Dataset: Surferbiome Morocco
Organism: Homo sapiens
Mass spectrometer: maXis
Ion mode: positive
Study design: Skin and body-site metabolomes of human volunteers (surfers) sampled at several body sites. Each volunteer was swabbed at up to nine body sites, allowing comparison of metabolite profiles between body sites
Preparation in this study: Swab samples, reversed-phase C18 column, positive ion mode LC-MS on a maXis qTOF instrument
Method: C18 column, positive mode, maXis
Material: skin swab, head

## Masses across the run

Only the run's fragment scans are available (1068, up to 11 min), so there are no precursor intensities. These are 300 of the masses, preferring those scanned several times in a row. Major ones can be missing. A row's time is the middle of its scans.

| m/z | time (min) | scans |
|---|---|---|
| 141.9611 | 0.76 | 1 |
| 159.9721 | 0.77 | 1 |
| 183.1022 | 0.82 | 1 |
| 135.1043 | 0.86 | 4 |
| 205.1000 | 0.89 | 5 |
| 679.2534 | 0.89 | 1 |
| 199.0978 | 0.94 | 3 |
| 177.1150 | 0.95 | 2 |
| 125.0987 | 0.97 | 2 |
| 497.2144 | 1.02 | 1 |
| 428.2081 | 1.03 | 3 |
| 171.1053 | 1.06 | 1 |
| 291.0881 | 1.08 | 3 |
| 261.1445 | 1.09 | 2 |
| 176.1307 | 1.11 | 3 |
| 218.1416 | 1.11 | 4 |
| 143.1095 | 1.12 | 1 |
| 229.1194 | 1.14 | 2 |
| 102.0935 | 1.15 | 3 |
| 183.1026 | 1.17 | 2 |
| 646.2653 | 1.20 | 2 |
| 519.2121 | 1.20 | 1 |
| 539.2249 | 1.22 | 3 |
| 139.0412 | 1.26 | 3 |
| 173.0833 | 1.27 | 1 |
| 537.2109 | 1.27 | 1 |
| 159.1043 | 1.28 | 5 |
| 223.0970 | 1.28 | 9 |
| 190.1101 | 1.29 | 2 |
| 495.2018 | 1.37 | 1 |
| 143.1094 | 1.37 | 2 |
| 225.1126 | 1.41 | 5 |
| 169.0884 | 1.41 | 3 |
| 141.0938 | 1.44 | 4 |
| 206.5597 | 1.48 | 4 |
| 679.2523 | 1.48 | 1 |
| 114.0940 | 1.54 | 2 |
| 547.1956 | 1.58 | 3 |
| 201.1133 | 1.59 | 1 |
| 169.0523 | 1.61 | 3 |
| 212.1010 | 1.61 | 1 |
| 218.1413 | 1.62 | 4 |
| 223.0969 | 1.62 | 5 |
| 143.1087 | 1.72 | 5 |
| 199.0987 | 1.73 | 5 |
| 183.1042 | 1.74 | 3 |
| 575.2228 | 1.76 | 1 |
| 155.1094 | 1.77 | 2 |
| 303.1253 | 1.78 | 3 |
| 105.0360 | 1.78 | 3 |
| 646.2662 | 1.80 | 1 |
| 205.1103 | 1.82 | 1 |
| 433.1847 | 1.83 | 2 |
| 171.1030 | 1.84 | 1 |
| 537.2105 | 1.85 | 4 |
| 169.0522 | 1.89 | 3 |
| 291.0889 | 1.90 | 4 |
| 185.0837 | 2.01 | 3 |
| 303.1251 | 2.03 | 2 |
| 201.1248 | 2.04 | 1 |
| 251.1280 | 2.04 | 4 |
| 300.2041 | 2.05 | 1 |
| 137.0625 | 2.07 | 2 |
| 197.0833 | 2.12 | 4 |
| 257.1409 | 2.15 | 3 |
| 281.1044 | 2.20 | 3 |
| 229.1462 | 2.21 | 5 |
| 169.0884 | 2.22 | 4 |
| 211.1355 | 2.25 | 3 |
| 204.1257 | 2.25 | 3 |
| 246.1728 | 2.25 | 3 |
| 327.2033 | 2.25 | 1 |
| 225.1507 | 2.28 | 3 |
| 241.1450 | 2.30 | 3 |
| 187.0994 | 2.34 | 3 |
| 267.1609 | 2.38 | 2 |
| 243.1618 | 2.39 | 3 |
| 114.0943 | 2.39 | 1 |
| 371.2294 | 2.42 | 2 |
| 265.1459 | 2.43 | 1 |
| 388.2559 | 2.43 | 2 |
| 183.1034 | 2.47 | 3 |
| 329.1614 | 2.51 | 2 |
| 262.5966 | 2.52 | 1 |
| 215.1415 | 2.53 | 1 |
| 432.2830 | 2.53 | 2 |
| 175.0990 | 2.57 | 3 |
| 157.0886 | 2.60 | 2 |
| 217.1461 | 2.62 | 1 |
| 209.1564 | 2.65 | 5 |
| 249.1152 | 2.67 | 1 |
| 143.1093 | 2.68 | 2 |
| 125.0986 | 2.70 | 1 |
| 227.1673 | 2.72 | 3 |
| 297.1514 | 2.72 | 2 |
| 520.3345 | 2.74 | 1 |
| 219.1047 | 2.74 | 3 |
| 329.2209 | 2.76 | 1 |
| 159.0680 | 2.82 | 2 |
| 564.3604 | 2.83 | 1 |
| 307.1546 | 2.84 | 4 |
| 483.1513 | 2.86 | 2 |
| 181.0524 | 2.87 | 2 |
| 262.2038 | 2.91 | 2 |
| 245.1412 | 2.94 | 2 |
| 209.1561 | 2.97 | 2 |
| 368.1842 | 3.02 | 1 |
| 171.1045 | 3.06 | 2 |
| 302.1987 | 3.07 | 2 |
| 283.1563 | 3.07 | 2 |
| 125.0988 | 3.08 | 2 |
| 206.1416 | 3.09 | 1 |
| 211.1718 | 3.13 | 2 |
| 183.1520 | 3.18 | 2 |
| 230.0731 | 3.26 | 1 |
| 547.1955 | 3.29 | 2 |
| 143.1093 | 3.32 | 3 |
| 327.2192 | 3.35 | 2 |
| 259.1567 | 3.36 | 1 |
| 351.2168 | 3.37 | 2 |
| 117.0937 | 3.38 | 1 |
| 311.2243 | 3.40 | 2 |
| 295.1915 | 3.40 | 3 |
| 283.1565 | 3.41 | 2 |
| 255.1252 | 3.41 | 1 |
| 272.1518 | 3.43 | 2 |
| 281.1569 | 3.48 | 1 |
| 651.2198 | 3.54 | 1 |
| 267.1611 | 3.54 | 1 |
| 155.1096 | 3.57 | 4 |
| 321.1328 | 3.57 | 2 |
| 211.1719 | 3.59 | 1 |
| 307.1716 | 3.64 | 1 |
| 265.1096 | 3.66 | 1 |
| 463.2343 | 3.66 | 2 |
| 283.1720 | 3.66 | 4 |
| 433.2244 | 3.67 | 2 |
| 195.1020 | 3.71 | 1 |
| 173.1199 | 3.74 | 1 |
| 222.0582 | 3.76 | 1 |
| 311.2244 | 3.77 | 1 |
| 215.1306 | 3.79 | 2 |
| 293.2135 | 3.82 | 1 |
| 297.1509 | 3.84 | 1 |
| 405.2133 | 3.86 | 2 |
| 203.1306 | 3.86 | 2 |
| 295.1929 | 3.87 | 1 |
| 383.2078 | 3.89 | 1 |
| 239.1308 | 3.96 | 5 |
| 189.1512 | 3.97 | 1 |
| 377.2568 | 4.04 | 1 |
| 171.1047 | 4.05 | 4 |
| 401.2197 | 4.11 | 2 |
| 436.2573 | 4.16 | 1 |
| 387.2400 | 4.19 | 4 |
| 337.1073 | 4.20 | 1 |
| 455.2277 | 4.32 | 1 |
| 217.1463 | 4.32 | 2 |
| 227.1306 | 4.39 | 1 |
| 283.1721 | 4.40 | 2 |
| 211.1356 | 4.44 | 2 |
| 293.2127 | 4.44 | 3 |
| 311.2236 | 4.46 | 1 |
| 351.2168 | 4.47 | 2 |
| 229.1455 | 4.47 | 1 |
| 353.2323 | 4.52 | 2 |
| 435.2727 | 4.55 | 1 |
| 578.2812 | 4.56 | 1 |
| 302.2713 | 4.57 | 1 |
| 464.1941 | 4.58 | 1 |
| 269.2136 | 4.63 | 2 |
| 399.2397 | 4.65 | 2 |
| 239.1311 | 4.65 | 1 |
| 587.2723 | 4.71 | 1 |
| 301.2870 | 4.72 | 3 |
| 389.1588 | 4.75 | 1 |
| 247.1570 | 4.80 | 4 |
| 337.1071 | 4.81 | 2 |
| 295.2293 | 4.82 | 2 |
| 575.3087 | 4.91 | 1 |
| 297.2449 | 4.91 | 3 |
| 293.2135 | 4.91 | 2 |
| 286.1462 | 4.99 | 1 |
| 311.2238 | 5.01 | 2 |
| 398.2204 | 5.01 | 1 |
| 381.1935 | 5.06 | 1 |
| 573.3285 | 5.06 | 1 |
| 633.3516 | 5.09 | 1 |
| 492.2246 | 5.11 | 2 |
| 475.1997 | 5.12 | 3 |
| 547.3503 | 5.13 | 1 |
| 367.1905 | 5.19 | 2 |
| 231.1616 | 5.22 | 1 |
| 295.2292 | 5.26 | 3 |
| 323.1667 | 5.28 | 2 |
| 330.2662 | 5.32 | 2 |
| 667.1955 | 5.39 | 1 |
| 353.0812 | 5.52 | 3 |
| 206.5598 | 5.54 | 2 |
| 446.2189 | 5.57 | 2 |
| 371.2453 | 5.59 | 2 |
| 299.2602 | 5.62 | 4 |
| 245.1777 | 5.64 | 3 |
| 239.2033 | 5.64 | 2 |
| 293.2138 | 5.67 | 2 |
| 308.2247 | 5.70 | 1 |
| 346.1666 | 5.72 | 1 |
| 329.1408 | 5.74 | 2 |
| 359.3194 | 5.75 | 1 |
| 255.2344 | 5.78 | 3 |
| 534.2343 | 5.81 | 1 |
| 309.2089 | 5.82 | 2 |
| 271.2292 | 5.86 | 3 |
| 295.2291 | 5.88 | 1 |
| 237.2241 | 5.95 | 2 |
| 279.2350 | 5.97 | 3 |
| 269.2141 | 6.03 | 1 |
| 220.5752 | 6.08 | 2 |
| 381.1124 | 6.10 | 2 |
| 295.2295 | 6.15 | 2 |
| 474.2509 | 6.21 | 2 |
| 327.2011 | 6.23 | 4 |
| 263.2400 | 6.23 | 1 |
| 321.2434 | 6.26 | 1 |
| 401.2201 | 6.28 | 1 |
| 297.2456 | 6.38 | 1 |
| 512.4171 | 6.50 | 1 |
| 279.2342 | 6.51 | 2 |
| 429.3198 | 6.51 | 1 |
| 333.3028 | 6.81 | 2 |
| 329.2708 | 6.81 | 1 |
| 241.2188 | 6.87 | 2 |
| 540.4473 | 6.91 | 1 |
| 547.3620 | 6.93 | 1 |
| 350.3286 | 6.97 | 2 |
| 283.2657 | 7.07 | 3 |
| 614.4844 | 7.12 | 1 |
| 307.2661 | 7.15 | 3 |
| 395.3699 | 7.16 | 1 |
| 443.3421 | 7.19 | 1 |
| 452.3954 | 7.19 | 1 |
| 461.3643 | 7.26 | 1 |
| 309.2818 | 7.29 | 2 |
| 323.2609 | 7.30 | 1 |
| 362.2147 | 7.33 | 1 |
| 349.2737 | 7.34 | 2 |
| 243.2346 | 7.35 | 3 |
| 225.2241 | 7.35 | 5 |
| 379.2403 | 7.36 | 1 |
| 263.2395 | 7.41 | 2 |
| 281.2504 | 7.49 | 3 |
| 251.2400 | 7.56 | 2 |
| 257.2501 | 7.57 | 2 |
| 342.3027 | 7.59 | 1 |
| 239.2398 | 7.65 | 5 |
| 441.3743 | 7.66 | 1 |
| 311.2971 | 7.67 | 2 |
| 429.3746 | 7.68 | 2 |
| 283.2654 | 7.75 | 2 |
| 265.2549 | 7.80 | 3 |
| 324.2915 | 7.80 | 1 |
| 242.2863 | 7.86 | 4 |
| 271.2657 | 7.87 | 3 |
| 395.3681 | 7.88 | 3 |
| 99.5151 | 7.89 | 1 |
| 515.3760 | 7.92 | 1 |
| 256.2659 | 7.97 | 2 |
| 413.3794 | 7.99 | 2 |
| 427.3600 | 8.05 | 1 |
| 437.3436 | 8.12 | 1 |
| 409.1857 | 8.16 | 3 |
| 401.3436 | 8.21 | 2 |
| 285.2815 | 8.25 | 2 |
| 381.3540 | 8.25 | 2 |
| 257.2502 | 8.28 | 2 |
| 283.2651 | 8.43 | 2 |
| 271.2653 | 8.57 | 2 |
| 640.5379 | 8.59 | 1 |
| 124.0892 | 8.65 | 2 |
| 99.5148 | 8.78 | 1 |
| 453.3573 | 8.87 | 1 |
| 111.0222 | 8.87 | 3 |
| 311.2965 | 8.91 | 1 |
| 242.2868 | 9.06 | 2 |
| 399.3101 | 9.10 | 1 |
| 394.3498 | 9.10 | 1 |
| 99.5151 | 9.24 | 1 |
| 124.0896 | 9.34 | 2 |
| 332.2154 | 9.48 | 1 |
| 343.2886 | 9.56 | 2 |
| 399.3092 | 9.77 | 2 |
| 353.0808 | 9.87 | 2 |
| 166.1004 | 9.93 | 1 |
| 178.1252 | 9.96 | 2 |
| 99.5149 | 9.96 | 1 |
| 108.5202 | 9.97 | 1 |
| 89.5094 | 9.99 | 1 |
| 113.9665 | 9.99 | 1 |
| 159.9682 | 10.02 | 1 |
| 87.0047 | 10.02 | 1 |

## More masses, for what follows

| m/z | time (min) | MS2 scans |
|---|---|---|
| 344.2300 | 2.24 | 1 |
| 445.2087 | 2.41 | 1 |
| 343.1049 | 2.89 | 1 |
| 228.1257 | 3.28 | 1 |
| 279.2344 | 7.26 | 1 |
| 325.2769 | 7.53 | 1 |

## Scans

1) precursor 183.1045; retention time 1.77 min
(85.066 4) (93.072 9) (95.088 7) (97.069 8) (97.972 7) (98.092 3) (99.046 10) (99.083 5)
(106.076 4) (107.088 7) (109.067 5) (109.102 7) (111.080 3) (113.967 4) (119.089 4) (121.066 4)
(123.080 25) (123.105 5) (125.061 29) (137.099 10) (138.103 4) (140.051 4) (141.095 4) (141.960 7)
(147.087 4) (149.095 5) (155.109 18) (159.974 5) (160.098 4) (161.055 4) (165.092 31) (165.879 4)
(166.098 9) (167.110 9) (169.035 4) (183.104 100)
Likely formula C10H14O3 ([M+H]+, ion C10H15O3+). (p = 0.89).
Fragment ions:
- 183.104 precursor
- 165.092 C10H13O2+ (H2O lost)
- 155.109 C9H15O2+ (CO lost)
- 137.099 C9H13O+ (CH2O2 lost)
- 125.061 C7H9O2+ (C3H6O lost)
- 123.080 C8H11O+ (C2H4O2 lost)
- 121.066 C8H9O+ (C2H6O2 lost)
- 111.080 C7H11O+ (C3H4O2 lost)
- 109.102 C8H13+ (C2H2O3 lost)
- 109.067 C7H9O+ (C3H6O2 lost)
- 99.083 C6H11O+ (C4H4O2 lost)
- 99.046 C5H7O2+ (C5H8O lost)
- 95.088 C7H11+ (C3H4O3 lost)
- 93.072 C7H9+ (C3H6O3 lost)
- 85.066 C5H9O+ (C5H6O2 lost)

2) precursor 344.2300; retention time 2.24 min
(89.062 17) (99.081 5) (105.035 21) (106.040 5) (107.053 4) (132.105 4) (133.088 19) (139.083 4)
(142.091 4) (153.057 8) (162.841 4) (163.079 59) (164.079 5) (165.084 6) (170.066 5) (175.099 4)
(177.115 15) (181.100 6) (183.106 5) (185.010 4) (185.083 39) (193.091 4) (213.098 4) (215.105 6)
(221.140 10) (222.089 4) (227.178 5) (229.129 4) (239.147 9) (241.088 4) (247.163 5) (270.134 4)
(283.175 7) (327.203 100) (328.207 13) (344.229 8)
[M+NH4]+ of C14H30O8, probably heptaethylene glycol, OCCOCCOCCOCCOCCOCCOCCO. (p = 0.88). Likely class: Organooxygen compounds.
Structure candidates for C14H30O8 [M+NH4]+, most likely first:
- 0.88 heptaethylene glycol, OCCOCCOCCOCCOCCOCCOCCO
- 0.12 not listed
Fragment ions:
- 344.229 precursor
- 327.203 C14H31O8+ (NH3 lost)
- 283.175 C12H27O7+ (*OCCOCCOCCOCCOCCOCCO)
- 213.098 C7H17O7+
- 185.083 C9H13O4+
- 177.115 C8H17O4+ (*CCOCCOCCOCCO)
- 175.099 C8H15O4+
- 153.057 C8H9O3+
- 133.088 C6H13O3+ (*CCOCCOCCO)
- 105.035 C7H5O+
- 99.081 C6H11O+

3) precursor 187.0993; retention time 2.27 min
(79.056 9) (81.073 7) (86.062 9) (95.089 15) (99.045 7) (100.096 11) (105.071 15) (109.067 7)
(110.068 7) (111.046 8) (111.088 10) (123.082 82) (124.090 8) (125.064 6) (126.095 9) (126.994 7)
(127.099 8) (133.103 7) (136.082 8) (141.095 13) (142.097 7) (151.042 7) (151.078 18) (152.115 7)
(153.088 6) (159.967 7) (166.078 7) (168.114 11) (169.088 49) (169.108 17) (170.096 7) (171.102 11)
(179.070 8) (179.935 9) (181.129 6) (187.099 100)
Likely formula C9H14O4 ([M+H]+, ion C9H15O4+). (p = 0.74).
Fragment ions:
- 187.099 precursor
- 169.088 C9H13O3+ (H2O lost)
- 151.078 C9H11O2+ (2 H2O lost)
- 123.082 C8H11O+ (CH2O2 + H2O lost)
- 111.046 C6H7O2+ (C3H8O2 lost)
- 109.067 C7H9O+ (C2H6O3 lost)
- 105.071 C8H9+
- 99.045 C5H7O2+ (C4H8O2 lost)
- 79.056 C6H7+

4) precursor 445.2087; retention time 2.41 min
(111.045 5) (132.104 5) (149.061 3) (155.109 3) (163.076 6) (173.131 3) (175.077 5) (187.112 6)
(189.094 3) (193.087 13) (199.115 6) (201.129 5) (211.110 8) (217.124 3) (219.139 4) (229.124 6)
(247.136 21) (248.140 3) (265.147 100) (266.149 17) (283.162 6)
C21H32O10, [M+H]+: CC(C=CC1(O)C2(C)COC1(C)CC(OC1OC(CO)C(O)C(O)C1O)C2)=CC(=O)O or an isomer (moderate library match).
Fragment ions:
- 265.147 C15H21O4+
- 247.136 C15H19O3+
- 229.124 C15H17O2+
- 217.124 C14H17O2+
- 199.115 C14H15O+
- 193.087 C11H13O3+
- 187.112 C13H15O+
- 155.109 C9H15O2+
- 111.045 C6H7O2+

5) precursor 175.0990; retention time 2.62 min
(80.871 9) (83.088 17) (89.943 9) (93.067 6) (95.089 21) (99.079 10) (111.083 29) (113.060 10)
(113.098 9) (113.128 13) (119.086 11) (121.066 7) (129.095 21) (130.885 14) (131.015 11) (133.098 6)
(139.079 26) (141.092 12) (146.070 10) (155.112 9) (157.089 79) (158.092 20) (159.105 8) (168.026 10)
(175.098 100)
Likely formula C8H14O4 ([M+H]+, ion C8H15O4+).

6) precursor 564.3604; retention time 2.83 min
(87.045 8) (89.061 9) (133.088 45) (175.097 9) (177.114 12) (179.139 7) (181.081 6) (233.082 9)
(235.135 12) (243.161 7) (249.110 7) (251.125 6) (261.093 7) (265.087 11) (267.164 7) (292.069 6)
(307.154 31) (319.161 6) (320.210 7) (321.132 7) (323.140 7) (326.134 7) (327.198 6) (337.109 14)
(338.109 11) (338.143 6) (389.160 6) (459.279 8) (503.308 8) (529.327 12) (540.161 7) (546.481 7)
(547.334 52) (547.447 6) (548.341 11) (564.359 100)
[M+NH4]+ of C24H50O13, probably dodecaethylene glycol, OCCOCCOCCOCCOCCOCCOCCOCCOCCOCCOCCOCCO. (p = 0.83).
Structure candidates for C24H50O13 [M+NH4]+, most likely first:
- 0.83 dodecaethylene glycol, OCCOCCOCCOCCOCCOCCOCCOCCOCCOCCOCCOCCO
- 0.17 not listed
Fragment ions:
- 564.359 precursor
- 547.334 C24H51O13+ (NH3 lost)
- 529.327 C24H49O12+ (H2O + NH3 lost)
- 503.308 C22H47O12+ (*OCCOCCOCCOCCOCCOCCOCCOCCOCCOCCOCCO)
- 459.279 C20H43O11+ (*OCCOCCOCCOCCOCCOCCOCCOCCOCCOCCO)
- 243.161 C13H23O4+
- 235.135 C14H19O3+
- 233.082 C13H13O4+
- 177.114 C8H17O4+ (*CCOCCOCCOCCO)
- 175.097 C8H15O4+
- 133.088 C6H13O3+ (*CCOCCOCCO)
- 89.061 C4H9O2+ (*CCOCCO)
- 87.045 C4H7O2+

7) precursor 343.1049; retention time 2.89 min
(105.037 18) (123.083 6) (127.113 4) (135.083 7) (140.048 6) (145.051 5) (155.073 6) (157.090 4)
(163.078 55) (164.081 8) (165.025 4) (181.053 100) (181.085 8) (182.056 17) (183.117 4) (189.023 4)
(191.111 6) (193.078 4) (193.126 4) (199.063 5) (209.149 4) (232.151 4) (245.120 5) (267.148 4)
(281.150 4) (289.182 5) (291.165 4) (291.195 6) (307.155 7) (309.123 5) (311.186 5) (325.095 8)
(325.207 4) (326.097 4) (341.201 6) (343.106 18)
[M+H-H2O]+ of C15H20O10; a weak lead is COc1cc(C(=O)OCC2OC(O)C(O)C(O)C2O)cc(OC)c1O or something close to it. This scan alone may not settle the call. (p = 0.50).
Structure candidates for C15H20O10 [M+H-H2O]+, most likely first:
- 0.28 COc1cc(C(=O)OCC2OC(O)C(O)C(O)C2O)cc(OC)c1O
- 0.08 Benzoic acid + 1O, 2MeO, O-Hex, COc1cc(C(=O)OC2OC(CO)C(O)C(O)C2O)cc(OC)c1O
- 0.07 Glucosyringic acid, COc1cc(C(=O)O)cc(OC)c1OC1OC(CO)C(O)C(O)C1O
- 0.03 COc1cc(C(=O)OC2C(O)OC(CO)C(O)C2O)cc(OC)c1O
- 0.54 not listed
Fragment ions:
- 343.106 precursor
- 325.095 C15H17O8+ (H2O lost)
- 199.063 C9H11O5+
- 193.126 C12H17O2+
- 181.053 C9H9O4+
- 163.078 C10H11O2+
- 155.073 C8H11O3+
- 145.051 C6H9O4+
- 135.083 C9H11O+

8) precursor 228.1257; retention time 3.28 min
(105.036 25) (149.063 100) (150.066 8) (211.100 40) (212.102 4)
[M+NH4]+ of C11H14O4, probably 2-(2-Hydroxyethoxy)ethyl benzoate, O=C(OCCOCCO)c1ccccc1. (p = 0.80). Likely class: Benzene and substituted derivatives.
Structure candidates for C11H14O4 [M+NH4]+, most likely first:
- 0.80 2-(2-Hydroxyethoxy)ethyl benzoate, O=C(OCCOCCO)c1ccccc1
- 0.20 not listed
Fragment ions:
- 211.100 C11H15O4+ (NH3 lost)
- 149.063 C9H9O2+ (*CCOC(=O)c1ccccc1)
- 105.036 C7H5O+ benzoyl

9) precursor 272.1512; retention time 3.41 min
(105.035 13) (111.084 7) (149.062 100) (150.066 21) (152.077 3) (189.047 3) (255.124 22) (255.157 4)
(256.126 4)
[M+NH4]+ of C13H18O5, probably 2-[2-(2-hydroxyethoxy)ethoxy]ethyl benzoate, O=C(OCCOCCOCCO)c1ccccc1. (p = 0.71). Likely class: Benzene and substituted derivatives.
Structure candidates for C13H18O5 [M+NH4]+, most likely first:
- 0.71 2-[2-(2-hydroxyethoxy)ethoxy]ethyl benzoate, O=C(OCCOCCOCCO)c1ccccc1
- 0.29 not listed
Fragment ions:
- 255.124 C13H19O5+ (NH3 lost)
- 149.062 C9H9O2+ (*CCOC(=O)c1ccccc1)
- 105.035 C7H5O+ benzoyl

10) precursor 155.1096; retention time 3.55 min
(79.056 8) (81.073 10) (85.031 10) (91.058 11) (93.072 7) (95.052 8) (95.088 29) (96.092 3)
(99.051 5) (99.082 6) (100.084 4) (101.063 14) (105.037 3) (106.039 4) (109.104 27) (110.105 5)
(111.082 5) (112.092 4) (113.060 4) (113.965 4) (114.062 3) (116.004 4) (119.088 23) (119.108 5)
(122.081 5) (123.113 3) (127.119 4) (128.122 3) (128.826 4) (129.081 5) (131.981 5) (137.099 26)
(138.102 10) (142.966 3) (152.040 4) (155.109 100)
Likely formula C9H14O2 ([M+H]+, ion C9H15O2+).

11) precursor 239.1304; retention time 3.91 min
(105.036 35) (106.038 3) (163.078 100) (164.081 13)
Likely formula C13H18O4 ([M+H]+, ion C13H19O4+). (p = 0.97). Likely class: Benzene and substituted derivatives.
Fragment ions:
- 163.078 C10H11O2+ (C3H8O2 lost)
- 105.036 C7H5O+

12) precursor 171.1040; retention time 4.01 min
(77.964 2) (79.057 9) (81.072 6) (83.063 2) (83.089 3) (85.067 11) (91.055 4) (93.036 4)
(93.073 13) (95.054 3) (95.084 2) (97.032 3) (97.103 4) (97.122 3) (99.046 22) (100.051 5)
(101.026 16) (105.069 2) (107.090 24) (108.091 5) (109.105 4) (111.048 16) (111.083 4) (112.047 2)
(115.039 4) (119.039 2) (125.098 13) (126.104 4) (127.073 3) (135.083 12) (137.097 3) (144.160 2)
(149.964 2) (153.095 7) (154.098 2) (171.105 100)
Likely formula C9H14O3 ([M+H]+, ion C9H15O3+).

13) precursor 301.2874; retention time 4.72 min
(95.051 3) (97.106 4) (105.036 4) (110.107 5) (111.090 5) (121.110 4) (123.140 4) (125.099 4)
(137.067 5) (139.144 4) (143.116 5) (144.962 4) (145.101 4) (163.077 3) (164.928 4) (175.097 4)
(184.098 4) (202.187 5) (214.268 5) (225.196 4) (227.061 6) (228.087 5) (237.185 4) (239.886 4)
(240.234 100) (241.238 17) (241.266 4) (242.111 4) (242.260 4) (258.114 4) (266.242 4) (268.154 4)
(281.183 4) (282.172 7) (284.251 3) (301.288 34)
Likely formula C17H36N2O2 ([M+H]+, ion C17H37N2O2+). (p = 0.84).
Fragment ions:
- 301.288 precursor
- 241.266 C15H33N2+ (C2H4O2 lost)
- 240.234 C15H30NO+ (C2H7NO lost)
- 145.101 C11H13+

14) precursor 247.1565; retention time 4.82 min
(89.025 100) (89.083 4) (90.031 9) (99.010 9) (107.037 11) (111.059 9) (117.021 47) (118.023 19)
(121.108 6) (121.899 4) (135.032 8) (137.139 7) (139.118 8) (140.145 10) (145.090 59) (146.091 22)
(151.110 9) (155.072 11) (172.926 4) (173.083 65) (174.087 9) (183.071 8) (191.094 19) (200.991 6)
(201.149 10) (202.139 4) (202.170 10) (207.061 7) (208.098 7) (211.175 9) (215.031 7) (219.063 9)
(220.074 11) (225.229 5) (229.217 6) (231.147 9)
Likely formula C12H22O5 ([M+H]+, ion C12H23O5+). This scan alone may not settle the call. (p = 0.92).
Structure candidates for C12H22O5 [M+H]+, most likely first:
- 0.17 dibutyl (s)-malate, CCCCOC(=O)CC(O)C(=O)OCCCC
- 0.05 butyl 2-(2-butoxy-2-oxoethoxy)acetate, CCCCOC(=O)COCC(=O)OCCCC
- 0.78 not listed
Fragment ions:
- 201.149 C11H21O3+ (CH2O2 lost)
- 191.094 C8H15O5+ (C4H8 lost)
- 173.083 C8H13O4+ (C4H10O lost)
- 117.021 C4H5O4+
- 99.010 C4H3O3+
- 89.025 C3H5O3+

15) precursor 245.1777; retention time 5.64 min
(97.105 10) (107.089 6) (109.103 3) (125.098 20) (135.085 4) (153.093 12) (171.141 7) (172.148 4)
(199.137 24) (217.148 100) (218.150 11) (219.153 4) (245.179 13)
[M+H]+ of C13H24O4, probably Diethyl azelate, CCOC(=O)CCCCCCCC(=O)OCC. (p = 0.80). Likely class: Fatty Acyls.
Structure candidates for C13H24O4 [M+H]+, most likely first:
- 0.80 Diethyl azelate, CCOC(=O)CCCCCCCC(=O)OCC
- 0.20 not listed
Fragment ions:
- 245.179 precursor
- 217.148 C11H21O4+ (C2H4 lost)
- 199.137 C11H19O3+ (C2H6O lost)
- 171.141 C10H19O2+ (*CCCCCCCC(=O)OCC)
- 125.098 C8H13O+

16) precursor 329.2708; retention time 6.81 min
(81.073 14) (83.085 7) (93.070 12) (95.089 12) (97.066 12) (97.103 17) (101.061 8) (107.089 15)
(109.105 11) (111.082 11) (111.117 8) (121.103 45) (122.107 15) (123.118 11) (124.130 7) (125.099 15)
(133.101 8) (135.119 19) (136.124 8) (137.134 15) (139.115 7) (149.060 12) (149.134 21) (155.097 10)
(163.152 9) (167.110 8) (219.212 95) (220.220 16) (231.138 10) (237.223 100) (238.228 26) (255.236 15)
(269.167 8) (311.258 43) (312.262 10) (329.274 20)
Probably MG 16:1, C19H36O4, as [M+H]+. (p = 0.76).
Fragment ions:
- 329.274 precursor
- 311.258 C19H35O3+ (H2O lost)
- 255.236 C16H31O2+ (C3H6O2 lost)
- 237.223 C16H29O+ (C3H8O3 lost)
- 219.212 C16H27+
- 167.110 C10H15O2+
- 149.134 C11H17+
- 139.115 C9H15O+
- 137.134 C10H17+
- 135.119 C10H15+
- 133.101 C10H13+
- 123.118 C9H15+
- 121.103 C9H13+
- 111.117 C8H15+
- 111.082 C7H11O+
- 101.061 C5H9O2+
- 97.103 C7H13+
- 97.066 C6H9O+
- 93.070 C7H9+
- 83.085 C6H11+

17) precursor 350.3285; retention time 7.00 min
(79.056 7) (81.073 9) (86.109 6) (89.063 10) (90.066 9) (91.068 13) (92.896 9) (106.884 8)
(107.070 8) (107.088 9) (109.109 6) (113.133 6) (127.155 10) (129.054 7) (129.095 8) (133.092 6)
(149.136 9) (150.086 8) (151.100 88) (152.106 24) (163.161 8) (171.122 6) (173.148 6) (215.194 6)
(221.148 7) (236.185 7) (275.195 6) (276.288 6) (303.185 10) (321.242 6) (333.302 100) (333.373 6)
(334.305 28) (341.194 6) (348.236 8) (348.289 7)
[M+NH4]+ of C19H40O4; a weak lead is 2-[2-(2-tridecoxyethoxy)ethoxy]ethanol, CCCCCCCCCCCCCOCCOCCOCCO or something close to it.

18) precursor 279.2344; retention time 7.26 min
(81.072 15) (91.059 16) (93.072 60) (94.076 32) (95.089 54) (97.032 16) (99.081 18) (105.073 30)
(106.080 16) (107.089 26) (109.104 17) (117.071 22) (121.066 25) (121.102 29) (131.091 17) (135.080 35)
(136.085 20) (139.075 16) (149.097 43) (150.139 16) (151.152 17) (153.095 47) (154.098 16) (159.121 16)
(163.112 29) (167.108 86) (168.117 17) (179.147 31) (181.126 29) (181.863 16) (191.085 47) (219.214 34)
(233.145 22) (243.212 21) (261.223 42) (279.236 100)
A weak lead: FA 18:3, C18H30O2, [M+H]+.

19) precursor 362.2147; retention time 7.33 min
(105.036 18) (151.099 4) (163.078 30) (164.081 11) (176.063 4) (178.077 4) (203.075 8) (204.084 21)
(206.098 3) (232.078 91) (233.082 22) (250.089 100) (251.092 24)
Level 3: C24H27NO2 | [M+H]+ | Octocrylene or isomer | O=C(OCC(CC)CCCC)C(C#N)=C(c1ccccc1)c1ccccc1.
Fragment ions:
- 250.089 C16H12NO2+
- 232.078 C16H10NO+
- 206.098 C15H12N+
- 204.084 C15H10N+

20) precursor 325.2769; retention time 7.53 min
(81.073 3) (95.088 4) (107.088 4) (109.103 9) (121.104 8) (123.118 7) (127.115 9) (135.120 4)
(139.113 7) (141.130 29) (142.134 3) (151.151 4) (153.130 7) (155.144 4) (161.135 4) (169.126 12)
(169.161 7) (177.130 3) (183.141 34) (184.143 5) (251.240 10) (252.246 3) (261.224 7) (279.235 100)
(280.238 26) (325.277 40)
A weak lead: FA 18:2;O ethyl ester, C20H36O3, [M+H]+. (p = 0.56).
Fragment ions:
- 325.277 precursor
- 279.235 C18H31O2+ (C2H6O lost)
- 261.224 C18H29O+
- 251.240 C17H31O+ (C3H6O2 lost)
- 183.141 C11H19O2+
- 169.161 C11H21O+
- 141.130 C9H17O+
- 139.113 C9H15O+
- 127.115 C8H15O+
- 123.118 C9H15+
- 121.104 C9H13+
- 109.103 C8H13+
- 107.088 C8H11+
- 95.088 C7H11+

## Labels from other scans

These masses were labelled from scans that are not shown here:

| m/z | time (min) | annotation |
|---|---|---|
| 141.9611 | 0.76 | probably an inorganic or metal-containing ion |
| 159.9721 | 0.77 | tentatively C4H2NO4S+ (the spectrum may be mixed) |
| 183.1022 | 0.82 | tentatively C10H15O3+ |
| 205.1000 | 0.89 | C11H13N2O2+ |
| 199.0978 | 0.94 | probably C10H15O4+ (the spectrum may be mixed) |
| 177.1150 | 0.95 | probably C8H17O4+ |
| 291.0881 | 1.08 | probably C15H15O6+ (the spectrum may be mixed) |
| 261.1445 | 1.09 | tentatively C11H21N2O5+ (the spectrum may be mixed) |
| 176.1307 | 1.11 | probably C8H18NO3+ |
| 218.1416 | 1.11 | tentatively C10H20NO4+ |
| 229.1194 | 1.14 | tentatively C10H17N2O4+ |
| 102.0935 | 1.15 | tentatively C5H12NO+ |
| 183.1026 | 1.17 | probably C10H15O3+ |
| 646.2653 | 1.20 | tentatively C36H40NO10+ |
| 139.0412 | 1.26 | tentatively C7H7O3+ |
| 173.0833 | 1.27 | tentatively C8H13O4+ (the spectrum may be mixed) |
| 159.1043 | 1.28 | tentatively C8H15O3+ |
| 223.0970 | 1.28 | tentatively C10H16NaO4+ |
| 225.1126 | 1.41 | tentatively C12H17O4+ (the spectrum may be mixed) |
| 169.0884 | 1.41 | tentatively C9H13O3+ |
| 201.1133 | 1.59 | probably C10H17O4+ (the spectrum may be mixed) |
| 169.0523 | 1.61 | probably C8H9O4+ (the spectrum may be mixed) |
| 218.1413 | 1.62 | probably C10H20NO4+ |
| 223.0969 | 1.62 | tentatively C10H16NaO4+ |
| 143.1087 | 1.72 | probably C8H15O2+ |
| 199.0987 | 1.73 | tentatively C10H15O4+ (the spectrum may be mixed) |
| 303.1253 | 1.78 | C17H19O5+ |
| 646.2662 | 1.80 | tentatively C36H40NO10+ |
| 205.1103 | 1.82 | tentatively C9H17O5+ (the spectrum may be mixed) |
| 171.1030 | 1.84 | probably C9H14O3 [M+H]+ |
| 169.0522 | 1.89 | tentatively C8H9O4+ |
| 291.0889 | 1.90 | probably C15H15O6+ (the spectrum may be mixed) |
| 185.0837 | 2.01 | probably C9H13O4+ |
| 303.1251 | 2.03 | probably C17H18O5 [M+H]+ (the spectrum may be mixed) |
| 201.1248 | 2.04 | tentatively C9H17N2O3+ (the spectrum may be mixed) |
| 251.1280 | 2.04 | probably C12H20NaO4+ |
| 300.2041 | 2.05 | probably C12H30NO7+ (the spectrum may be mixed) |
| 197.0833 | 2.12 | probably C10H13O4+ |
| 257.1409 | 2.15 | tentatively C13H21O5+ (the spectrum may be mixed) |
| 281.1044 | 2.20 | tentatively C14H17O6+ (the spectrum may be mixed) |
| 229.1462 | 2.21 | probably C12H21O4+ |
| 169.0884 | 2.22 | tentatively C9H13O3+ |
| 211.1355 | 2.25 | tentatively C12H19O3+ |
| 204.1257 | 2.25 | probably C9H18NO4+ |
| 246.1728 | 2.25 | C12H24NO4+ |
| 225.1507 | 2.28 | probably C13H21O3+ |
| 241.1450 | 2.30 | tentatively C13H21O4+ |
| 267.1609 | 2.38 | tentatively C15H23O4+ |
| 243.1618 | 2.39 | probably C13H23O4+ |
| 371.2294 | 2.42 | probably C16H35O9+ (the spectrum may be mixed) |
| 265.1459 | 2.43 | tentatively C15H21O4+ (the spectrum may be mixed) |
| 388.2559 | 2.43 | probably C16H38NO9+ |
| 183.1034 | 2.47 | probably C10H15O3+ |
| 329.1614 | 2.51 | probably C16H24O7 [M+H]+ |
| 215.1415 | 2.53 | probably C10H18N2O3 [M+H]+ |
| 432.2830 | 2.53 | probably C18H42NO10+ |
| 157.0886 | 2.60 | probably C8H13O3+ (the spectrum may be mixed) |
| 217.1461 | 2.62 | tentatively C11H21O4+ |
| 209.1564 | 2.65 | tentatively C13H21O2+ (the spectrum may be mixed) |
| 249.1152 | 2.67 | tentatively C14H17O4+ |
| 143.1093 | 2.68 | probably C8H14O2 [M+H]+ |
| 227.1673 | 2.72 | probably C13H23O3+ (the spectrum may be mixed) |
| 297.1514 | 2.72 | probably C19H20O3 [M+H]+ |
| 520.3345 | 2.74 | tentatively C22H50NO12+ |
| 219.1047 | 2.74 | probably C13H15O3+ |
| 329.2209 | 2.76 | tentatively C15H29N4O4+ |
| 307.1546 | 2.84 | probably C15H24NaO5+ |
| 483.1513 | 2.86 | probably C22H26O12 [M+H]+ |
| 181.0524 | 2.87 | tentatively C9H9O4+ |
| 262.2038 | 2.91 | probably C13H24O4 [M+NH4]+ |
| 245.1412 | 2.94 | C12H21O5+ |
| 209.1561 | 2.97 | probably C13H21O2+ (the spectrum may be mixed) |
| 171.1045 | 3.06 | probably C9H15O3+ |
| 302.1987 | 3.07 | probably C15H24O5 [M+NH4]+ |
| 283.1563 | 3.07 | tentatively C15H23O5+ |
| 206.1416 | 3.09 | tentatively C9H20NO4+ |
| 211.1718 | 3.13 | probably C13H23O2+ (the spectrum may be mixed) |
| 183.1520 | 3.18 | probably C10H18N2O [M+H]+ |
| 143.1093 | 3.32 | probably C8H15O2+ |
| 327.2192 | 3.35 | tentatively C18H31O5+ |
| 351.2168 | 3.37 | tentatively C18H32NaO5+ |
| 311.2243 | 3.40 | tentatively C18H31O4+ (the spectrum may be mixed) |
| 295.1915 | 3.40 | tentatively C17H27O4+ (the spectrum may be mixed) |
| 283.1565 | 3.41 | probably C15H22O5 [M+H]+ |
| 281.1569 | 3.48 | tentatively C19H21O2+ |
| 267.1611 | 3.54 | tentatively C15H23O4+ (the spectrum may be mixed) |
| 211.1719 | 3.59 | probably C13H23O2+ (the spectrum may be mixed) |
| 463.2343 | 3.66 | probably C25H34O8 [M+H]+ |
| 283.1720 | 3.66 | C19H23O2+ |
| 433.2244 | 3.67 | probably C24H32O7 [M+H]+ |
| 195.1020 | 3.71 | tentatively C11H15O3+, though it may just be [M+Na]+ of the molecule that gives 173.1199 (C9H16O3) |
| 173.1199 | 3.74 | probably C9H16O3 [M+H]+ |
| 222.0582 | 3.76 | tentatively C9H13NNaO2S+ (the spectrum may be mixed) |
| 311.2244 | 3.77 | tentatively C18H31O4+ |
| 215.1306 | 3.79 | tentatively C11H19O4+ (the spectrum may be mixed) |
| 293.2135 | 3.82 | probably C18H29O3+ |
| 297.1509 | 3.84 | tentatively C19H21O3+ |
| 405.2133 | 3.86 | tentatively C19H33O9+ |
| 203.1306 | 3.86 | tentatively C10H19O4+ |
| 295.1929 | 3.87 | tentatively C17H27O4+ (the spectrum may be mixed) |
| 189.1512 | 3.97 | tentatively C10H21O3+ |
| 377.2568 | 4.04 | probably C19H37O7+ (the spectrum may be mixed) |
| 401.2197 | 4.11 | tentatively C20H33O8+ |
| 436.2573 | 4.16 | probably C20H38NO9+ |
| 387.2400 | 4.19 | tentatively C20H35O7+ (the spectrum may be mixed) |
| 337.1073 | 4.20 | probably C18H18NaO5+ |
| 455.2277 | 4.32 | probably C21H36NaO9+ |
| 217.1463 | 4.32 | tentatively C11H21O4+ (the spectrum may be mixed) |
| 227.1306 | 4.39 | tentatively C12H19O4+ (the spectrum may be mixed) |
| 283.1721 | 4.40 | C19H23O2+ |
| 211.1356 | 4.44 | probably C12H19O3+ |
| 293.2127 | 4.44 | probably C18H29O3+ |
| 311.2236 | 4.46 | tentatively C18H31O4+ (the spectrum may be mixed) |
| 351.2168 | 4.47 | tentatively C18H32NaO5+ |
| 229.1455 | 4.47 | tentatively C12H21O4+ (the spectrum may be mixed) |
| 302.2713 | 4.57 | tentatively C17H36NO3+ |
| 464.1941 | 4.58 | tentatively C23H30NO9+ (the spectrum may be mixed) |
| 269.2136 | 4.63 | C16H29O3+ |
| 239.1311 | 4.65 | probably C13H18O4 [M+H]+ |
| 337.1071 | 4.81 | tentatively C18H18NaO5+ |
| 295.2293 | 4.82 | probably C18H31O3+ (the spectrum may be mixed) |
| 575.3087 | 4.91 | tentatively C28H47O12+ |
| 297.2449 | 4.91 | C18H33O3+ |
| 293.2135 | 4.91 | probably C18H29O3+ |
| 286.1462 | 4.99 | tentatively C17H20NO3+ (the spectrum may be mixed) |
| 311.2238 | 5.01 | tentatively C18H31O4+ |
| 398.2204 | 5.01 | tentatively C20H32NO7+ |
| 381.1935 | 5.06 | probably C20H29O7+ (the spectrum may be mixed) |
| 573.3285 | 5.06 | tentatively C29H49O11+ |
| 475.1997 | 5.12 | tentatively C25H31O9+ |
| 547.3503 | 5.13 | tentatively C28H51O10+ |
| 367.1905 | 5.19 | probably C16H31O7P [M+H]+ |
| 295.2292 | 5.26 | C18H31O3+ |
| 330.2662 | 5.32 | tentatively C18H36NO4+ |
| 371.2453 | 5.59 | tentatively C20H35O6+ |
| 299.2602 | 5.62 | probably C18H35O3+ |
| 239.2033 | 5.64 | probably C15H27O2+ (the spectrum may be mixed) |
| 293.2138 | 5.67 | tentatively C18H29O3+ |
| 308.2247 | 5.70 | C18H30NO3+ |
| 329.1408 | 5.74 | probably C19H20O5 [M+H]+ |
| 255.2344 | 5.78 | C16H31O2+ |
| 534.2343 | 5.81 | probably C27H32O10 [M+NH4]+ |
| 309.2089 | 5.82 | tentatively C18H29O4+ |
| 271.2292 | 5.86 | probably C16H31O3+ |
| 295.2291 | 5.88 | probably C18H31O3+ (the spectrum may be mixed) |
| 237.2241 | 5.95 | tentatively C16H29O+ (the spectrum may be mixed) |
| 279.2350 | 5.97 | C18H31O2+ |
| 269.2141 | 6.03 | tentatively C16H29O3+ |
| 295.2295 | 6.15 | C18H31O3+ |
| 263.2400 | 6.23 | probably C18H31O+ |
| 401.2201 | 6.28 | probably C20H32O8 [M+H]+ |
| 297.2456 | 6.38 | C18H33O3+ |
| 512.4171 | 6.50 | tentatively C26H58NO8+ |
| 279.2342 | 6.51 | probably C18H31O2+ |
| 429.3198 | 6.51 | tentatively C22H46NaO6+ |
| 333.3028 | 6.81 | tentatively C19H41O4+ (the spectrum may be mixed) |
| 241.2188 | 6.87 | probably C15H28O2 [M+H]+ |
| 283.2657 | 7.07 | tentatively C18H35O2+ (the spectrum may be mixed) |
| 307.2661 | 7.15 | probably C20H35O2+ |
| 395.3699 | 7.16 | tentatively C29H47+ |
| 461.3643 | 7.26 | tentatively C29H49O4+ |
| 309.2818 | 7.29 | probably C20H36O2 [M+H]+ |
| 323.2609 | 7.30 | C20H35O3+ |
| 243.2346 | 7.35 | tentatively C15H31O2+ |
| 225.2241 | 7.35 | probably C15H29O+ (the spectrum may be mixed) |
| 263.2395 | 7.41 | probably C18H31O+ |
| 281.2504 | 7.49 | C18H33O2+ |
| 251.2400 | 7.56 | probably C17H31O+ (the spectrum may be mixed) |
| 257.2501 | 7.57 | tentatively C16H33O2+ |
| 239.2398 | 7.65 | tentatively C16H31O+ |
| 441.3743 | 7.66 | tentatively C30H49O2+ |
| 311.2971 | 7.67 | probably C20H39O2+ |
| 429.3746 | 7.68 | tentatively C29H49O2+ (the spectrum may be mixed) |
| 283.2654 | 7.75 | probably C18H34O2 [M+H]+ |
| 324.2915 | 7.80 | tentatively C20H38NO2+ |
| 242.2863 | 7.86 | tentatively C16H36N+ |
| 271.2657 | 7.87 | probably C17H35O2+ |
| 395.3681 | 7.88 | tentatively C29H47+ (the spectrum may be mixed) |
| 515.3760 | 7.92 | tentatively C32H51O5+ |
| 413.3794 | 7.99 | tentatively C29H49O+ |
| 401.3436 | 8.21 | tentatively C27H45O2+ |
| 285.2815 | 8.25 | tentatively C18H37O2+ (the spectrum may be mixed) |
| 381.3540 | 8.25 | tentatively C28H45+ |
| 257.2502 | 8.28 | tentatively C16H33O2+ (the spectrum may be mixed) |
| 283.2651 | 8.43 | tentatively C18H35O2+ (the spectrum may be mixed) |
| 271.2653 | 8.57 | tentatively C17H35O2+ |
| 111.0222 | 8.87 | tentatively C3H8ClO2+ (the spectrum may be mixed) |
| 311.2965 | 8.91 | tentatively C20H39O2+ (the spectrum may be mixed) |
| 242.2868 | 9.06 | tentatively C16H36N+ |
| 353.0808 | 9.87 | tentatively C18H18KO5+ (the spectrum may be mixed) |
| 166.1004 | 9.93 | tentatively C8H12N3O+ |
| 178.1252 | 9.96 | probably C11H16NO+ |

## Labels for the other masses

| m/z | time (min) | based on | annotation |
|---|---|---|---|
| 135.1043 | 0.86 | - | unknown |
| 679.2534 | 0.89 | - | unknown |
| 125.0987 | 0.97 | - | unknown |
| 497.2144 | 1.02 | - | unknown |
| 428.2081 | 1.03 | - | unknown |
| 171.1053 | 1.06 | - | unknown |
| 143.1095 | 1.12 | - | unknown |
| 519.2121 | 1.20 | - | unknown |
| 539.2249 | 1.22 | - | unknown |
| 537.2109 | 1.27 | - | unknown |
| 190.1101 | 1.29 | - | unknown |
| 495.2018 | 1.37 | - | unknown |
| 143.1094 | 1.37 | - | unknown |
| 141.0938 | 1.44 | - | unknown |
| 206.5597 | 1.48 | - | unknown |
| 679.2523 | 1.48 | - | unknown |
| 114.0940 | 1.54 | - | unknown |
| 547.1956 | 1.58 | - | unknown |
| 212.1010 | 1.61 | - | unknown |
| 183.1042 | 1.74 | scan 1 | probably C10H14O3 [M+H]+ |
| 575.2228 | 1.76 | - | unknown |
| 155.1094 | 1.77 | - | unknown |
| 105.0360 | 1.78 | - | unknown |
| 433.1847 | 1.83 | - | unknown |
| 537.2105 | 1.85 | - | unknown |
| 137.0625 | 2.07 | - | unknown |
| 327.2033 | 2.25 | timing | probably [M+H]+ of the molecule that gives 344.2300 (likely heptaethylene glycol), usually a lab contaminant |
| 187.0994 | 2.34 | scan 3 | probably C9H14O4 [M+H]+ |
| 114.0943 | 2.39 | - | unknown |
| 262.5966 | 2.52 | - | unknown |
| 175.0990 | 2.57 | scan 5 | probably C8H14O4 [M+H]+ |
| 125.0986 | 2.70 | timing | probably [M+H-H2O]+ of the molecule that gives 143.1093 (C8H14O2) |
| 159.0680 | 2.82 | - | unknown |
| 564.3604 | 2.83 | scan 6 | likely dodecaethylene glycol, C24H50O13 [M+NH4]+, usually a lab contaminant |
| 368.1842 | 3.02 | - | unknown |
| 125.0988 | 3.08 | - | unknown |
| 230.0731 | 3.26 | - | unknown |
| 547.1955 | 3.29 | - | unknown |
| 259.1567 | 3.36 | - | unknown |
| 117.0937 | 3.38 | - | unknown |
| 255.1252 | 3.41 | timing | probably [M+H]+ of the molecule that gives 272.1518 (likely 2-[2-(2-hydroxyethoxy)ethoxy]ethyl benzoate), usually a lab contaminant |
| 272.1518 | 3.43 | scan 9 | likely 2-[2-(2-hydroxyethoxy)ethoxy]ethyl benzoate, C13H18O5 [M+NH4]+, usually a lab contaminant |
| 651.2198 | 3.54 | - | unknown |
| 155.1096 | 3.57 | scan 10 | probably C9H14O2 [M+H]+ |
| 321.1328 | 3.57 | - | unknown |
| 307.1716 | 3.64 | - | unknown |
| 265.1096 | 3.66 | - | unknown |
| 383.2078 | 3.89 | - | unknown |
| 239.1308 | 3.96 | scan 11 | probably C13H18O4 [M+H]+ |
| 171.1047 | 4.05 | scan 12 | probably C9H14O3 [M+H]+ |
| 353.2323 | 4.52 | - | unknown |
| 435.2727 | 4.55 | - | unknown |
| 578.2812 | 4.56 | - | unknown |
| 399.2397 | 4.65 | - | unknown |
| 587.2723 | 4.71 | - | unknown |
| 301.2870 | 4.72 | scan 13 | probably C17H36N2O2 [M+H]+ |
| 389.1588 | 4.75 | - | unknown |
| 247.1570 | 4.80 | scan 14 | probably C12H22O5 [M+H]+ |
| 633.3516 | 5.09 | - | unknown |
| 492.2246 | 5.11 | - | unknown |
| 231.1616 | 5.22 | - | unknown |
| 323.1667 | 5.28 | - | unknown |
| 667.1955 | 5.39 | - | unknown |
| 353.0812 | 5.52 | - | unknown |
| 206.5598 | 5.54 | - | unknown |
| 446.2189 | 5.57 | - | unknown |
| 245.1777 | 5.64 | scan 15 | likely Diethyl azelate, C13H24O4 [M+H]+, usually a lab contaminant |
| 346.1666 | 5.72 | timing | probably [M+NH4]+ of the molecule that gives 329.1408 (C19H20O5) |
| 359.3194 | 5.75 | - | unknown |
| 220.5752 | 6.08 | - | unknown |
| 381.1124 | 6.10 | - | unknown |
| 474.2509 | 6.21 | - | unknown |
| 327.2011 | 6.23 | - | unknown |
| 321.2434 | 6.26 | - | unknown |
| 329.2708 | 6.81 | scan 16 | likely MG 16:1, C19H36O4 [M+H]+ |
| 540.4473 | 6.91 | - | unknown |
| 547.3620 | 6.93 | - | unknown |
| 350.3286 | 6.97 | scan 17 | tentatively 2-[2-(2-tridecoxyethoxy)ethoxy]ethanol or an isomer, C19H40O4 [M+NH4]+, usually a lab contaminant |
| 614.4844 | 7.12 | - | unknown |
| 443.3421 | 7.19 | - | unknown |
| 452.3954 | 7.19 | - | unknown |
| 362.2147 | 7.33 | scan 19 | tentatively Octocrylene or an isomer, C24H27NO2 [M+H]+, usually a lab contaminant |
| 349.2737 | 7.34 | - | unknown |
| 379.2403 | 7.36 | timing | probably [M+NH4]+ of the molecule that gives 362.2147 (tentatively Octocrylene or an isomer), usually a lab contaminant |
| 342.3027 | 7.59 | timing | probably [M+NH4]+ of the molecule that gives 325.2769 (tentatively FA 18:2;O ethyl ester) |
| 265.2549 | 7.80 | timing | probably [M+H-H2O]+ of the molecule that gives 283.2654 (C18H34O2) |
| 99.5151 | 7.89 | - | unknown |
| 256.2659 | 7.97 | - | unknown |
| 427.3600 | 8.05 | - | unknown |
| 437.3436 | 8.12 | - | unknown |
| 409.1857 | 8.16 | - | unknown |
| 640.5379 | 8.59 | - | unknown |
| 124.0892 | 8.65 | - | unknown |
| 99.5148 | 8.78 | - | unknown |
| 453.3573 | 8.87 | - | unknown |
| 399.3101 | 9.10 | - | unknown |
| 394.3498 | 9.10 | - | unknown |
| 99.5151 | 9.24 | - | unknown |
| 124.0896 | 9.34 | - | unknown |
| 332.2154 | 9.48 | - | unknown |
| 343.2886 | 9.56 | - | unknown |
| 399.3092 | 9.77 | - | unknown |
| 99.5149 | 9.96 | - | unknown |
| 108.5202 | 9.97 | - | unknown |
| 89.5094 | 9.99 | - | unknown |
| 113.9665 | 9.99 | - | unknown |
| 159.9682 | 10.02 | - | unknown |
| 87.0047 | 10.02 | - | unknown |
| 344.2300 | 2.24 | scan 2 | likely heptaethylene glycol, C14H30O8 [M+NH4]+, usually a lab contaminant |
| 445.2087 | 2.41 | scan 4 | tentatively CC(C=CC1(O)C2(C)COC1(C)CC(OC1OC(CO)C(O)C(O)C1O)C2)=CC(=O)O or an isomer, C21H32O10 [M+H]+ |
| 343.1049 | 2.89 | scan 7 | tentatively COc1cc(C(=O)OCC2OC(O)C(O)C(O)C2O)cc(OC)c1O or an isomer, C15H20O10 [M+H-H2O]+ |
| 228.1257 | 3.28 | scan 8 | likely 2-(2-Hydroxyethoxy)ethyl benzoate, C11H14O4 [M+NH4]+, usually a lab contaminant |
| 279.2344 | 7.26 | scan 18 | tentatively FA 18:3, C18H30O2 [M+H]+ |
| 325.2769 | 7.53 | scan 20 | tentatively FA 18:2;O ethyl ester, C20H36O3 [M+H]+ |

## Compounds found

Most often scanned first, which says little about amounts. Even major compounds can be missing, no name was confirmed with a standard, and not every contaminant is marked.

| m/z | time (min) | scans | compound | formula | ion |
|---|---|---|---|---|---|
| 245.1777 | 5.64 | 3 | likely Diethyl azelate, usually a lab contaminant | C13H24O4 | [M+H]+ |
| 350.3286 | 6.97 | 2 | tentatively 2-[2-(2-tridecoxyethoxy)ethoxy]ethanol or an isomer, usually a lab contaminant | C19H40O4 | [M+NH4]+ |
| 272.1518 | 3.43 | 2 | likely 2-[2-(2-hydroxyethoxy)ethoxy]ethyl benzoate, usually a lab contaminant | C13H18O5 | [M+NH4]+ |
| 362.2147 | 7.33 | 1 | tentatively Octocrylene or an isomer, usually a lab contaminant | C24H27NO2 | [M+H]+ |
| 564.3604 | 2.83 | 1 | likely dodecaethylene glycol, usually a lab contaminant | C24H50O13 | [M+NH4]+ |
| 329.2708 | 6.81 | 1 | likely MG 16:1 | C19H36O4 | [M+H]+ |
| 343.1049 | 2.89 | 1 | tentatively COc1cc(C(=O)OCC2OC(O)C(O)C(O)C2O)cc(OC)c1O or an isomer | C15H20O10 | [M+H-H2O]+ |
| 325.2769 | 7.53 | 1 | tentatively FA 18:2;O ethyl ester | C20H36O3 | [M+H]+ |
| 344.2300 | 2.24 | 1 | likely heptaethylene glycol, usually a lab contaminant | C14H30O8 | [M+NH4]+ |
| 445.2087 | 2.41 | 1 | tentatively CC(C=CC1(O)C2(C)COC1(C)CC(OC1OC(CO)C(O)C(O)C1O)C2)=CC(=O)O or an isomer | C21H32O10 | [M+H]+ |
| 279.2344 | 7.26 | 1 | tentatively FA 18:3 | C18H30O2 | [M+H]+ |
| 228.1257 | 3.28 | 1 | likely 2-(2-Hydroxyethoxy)ethyl benzoate, usually a lab contaminant | C11H14O4 | [M+NH4]+ |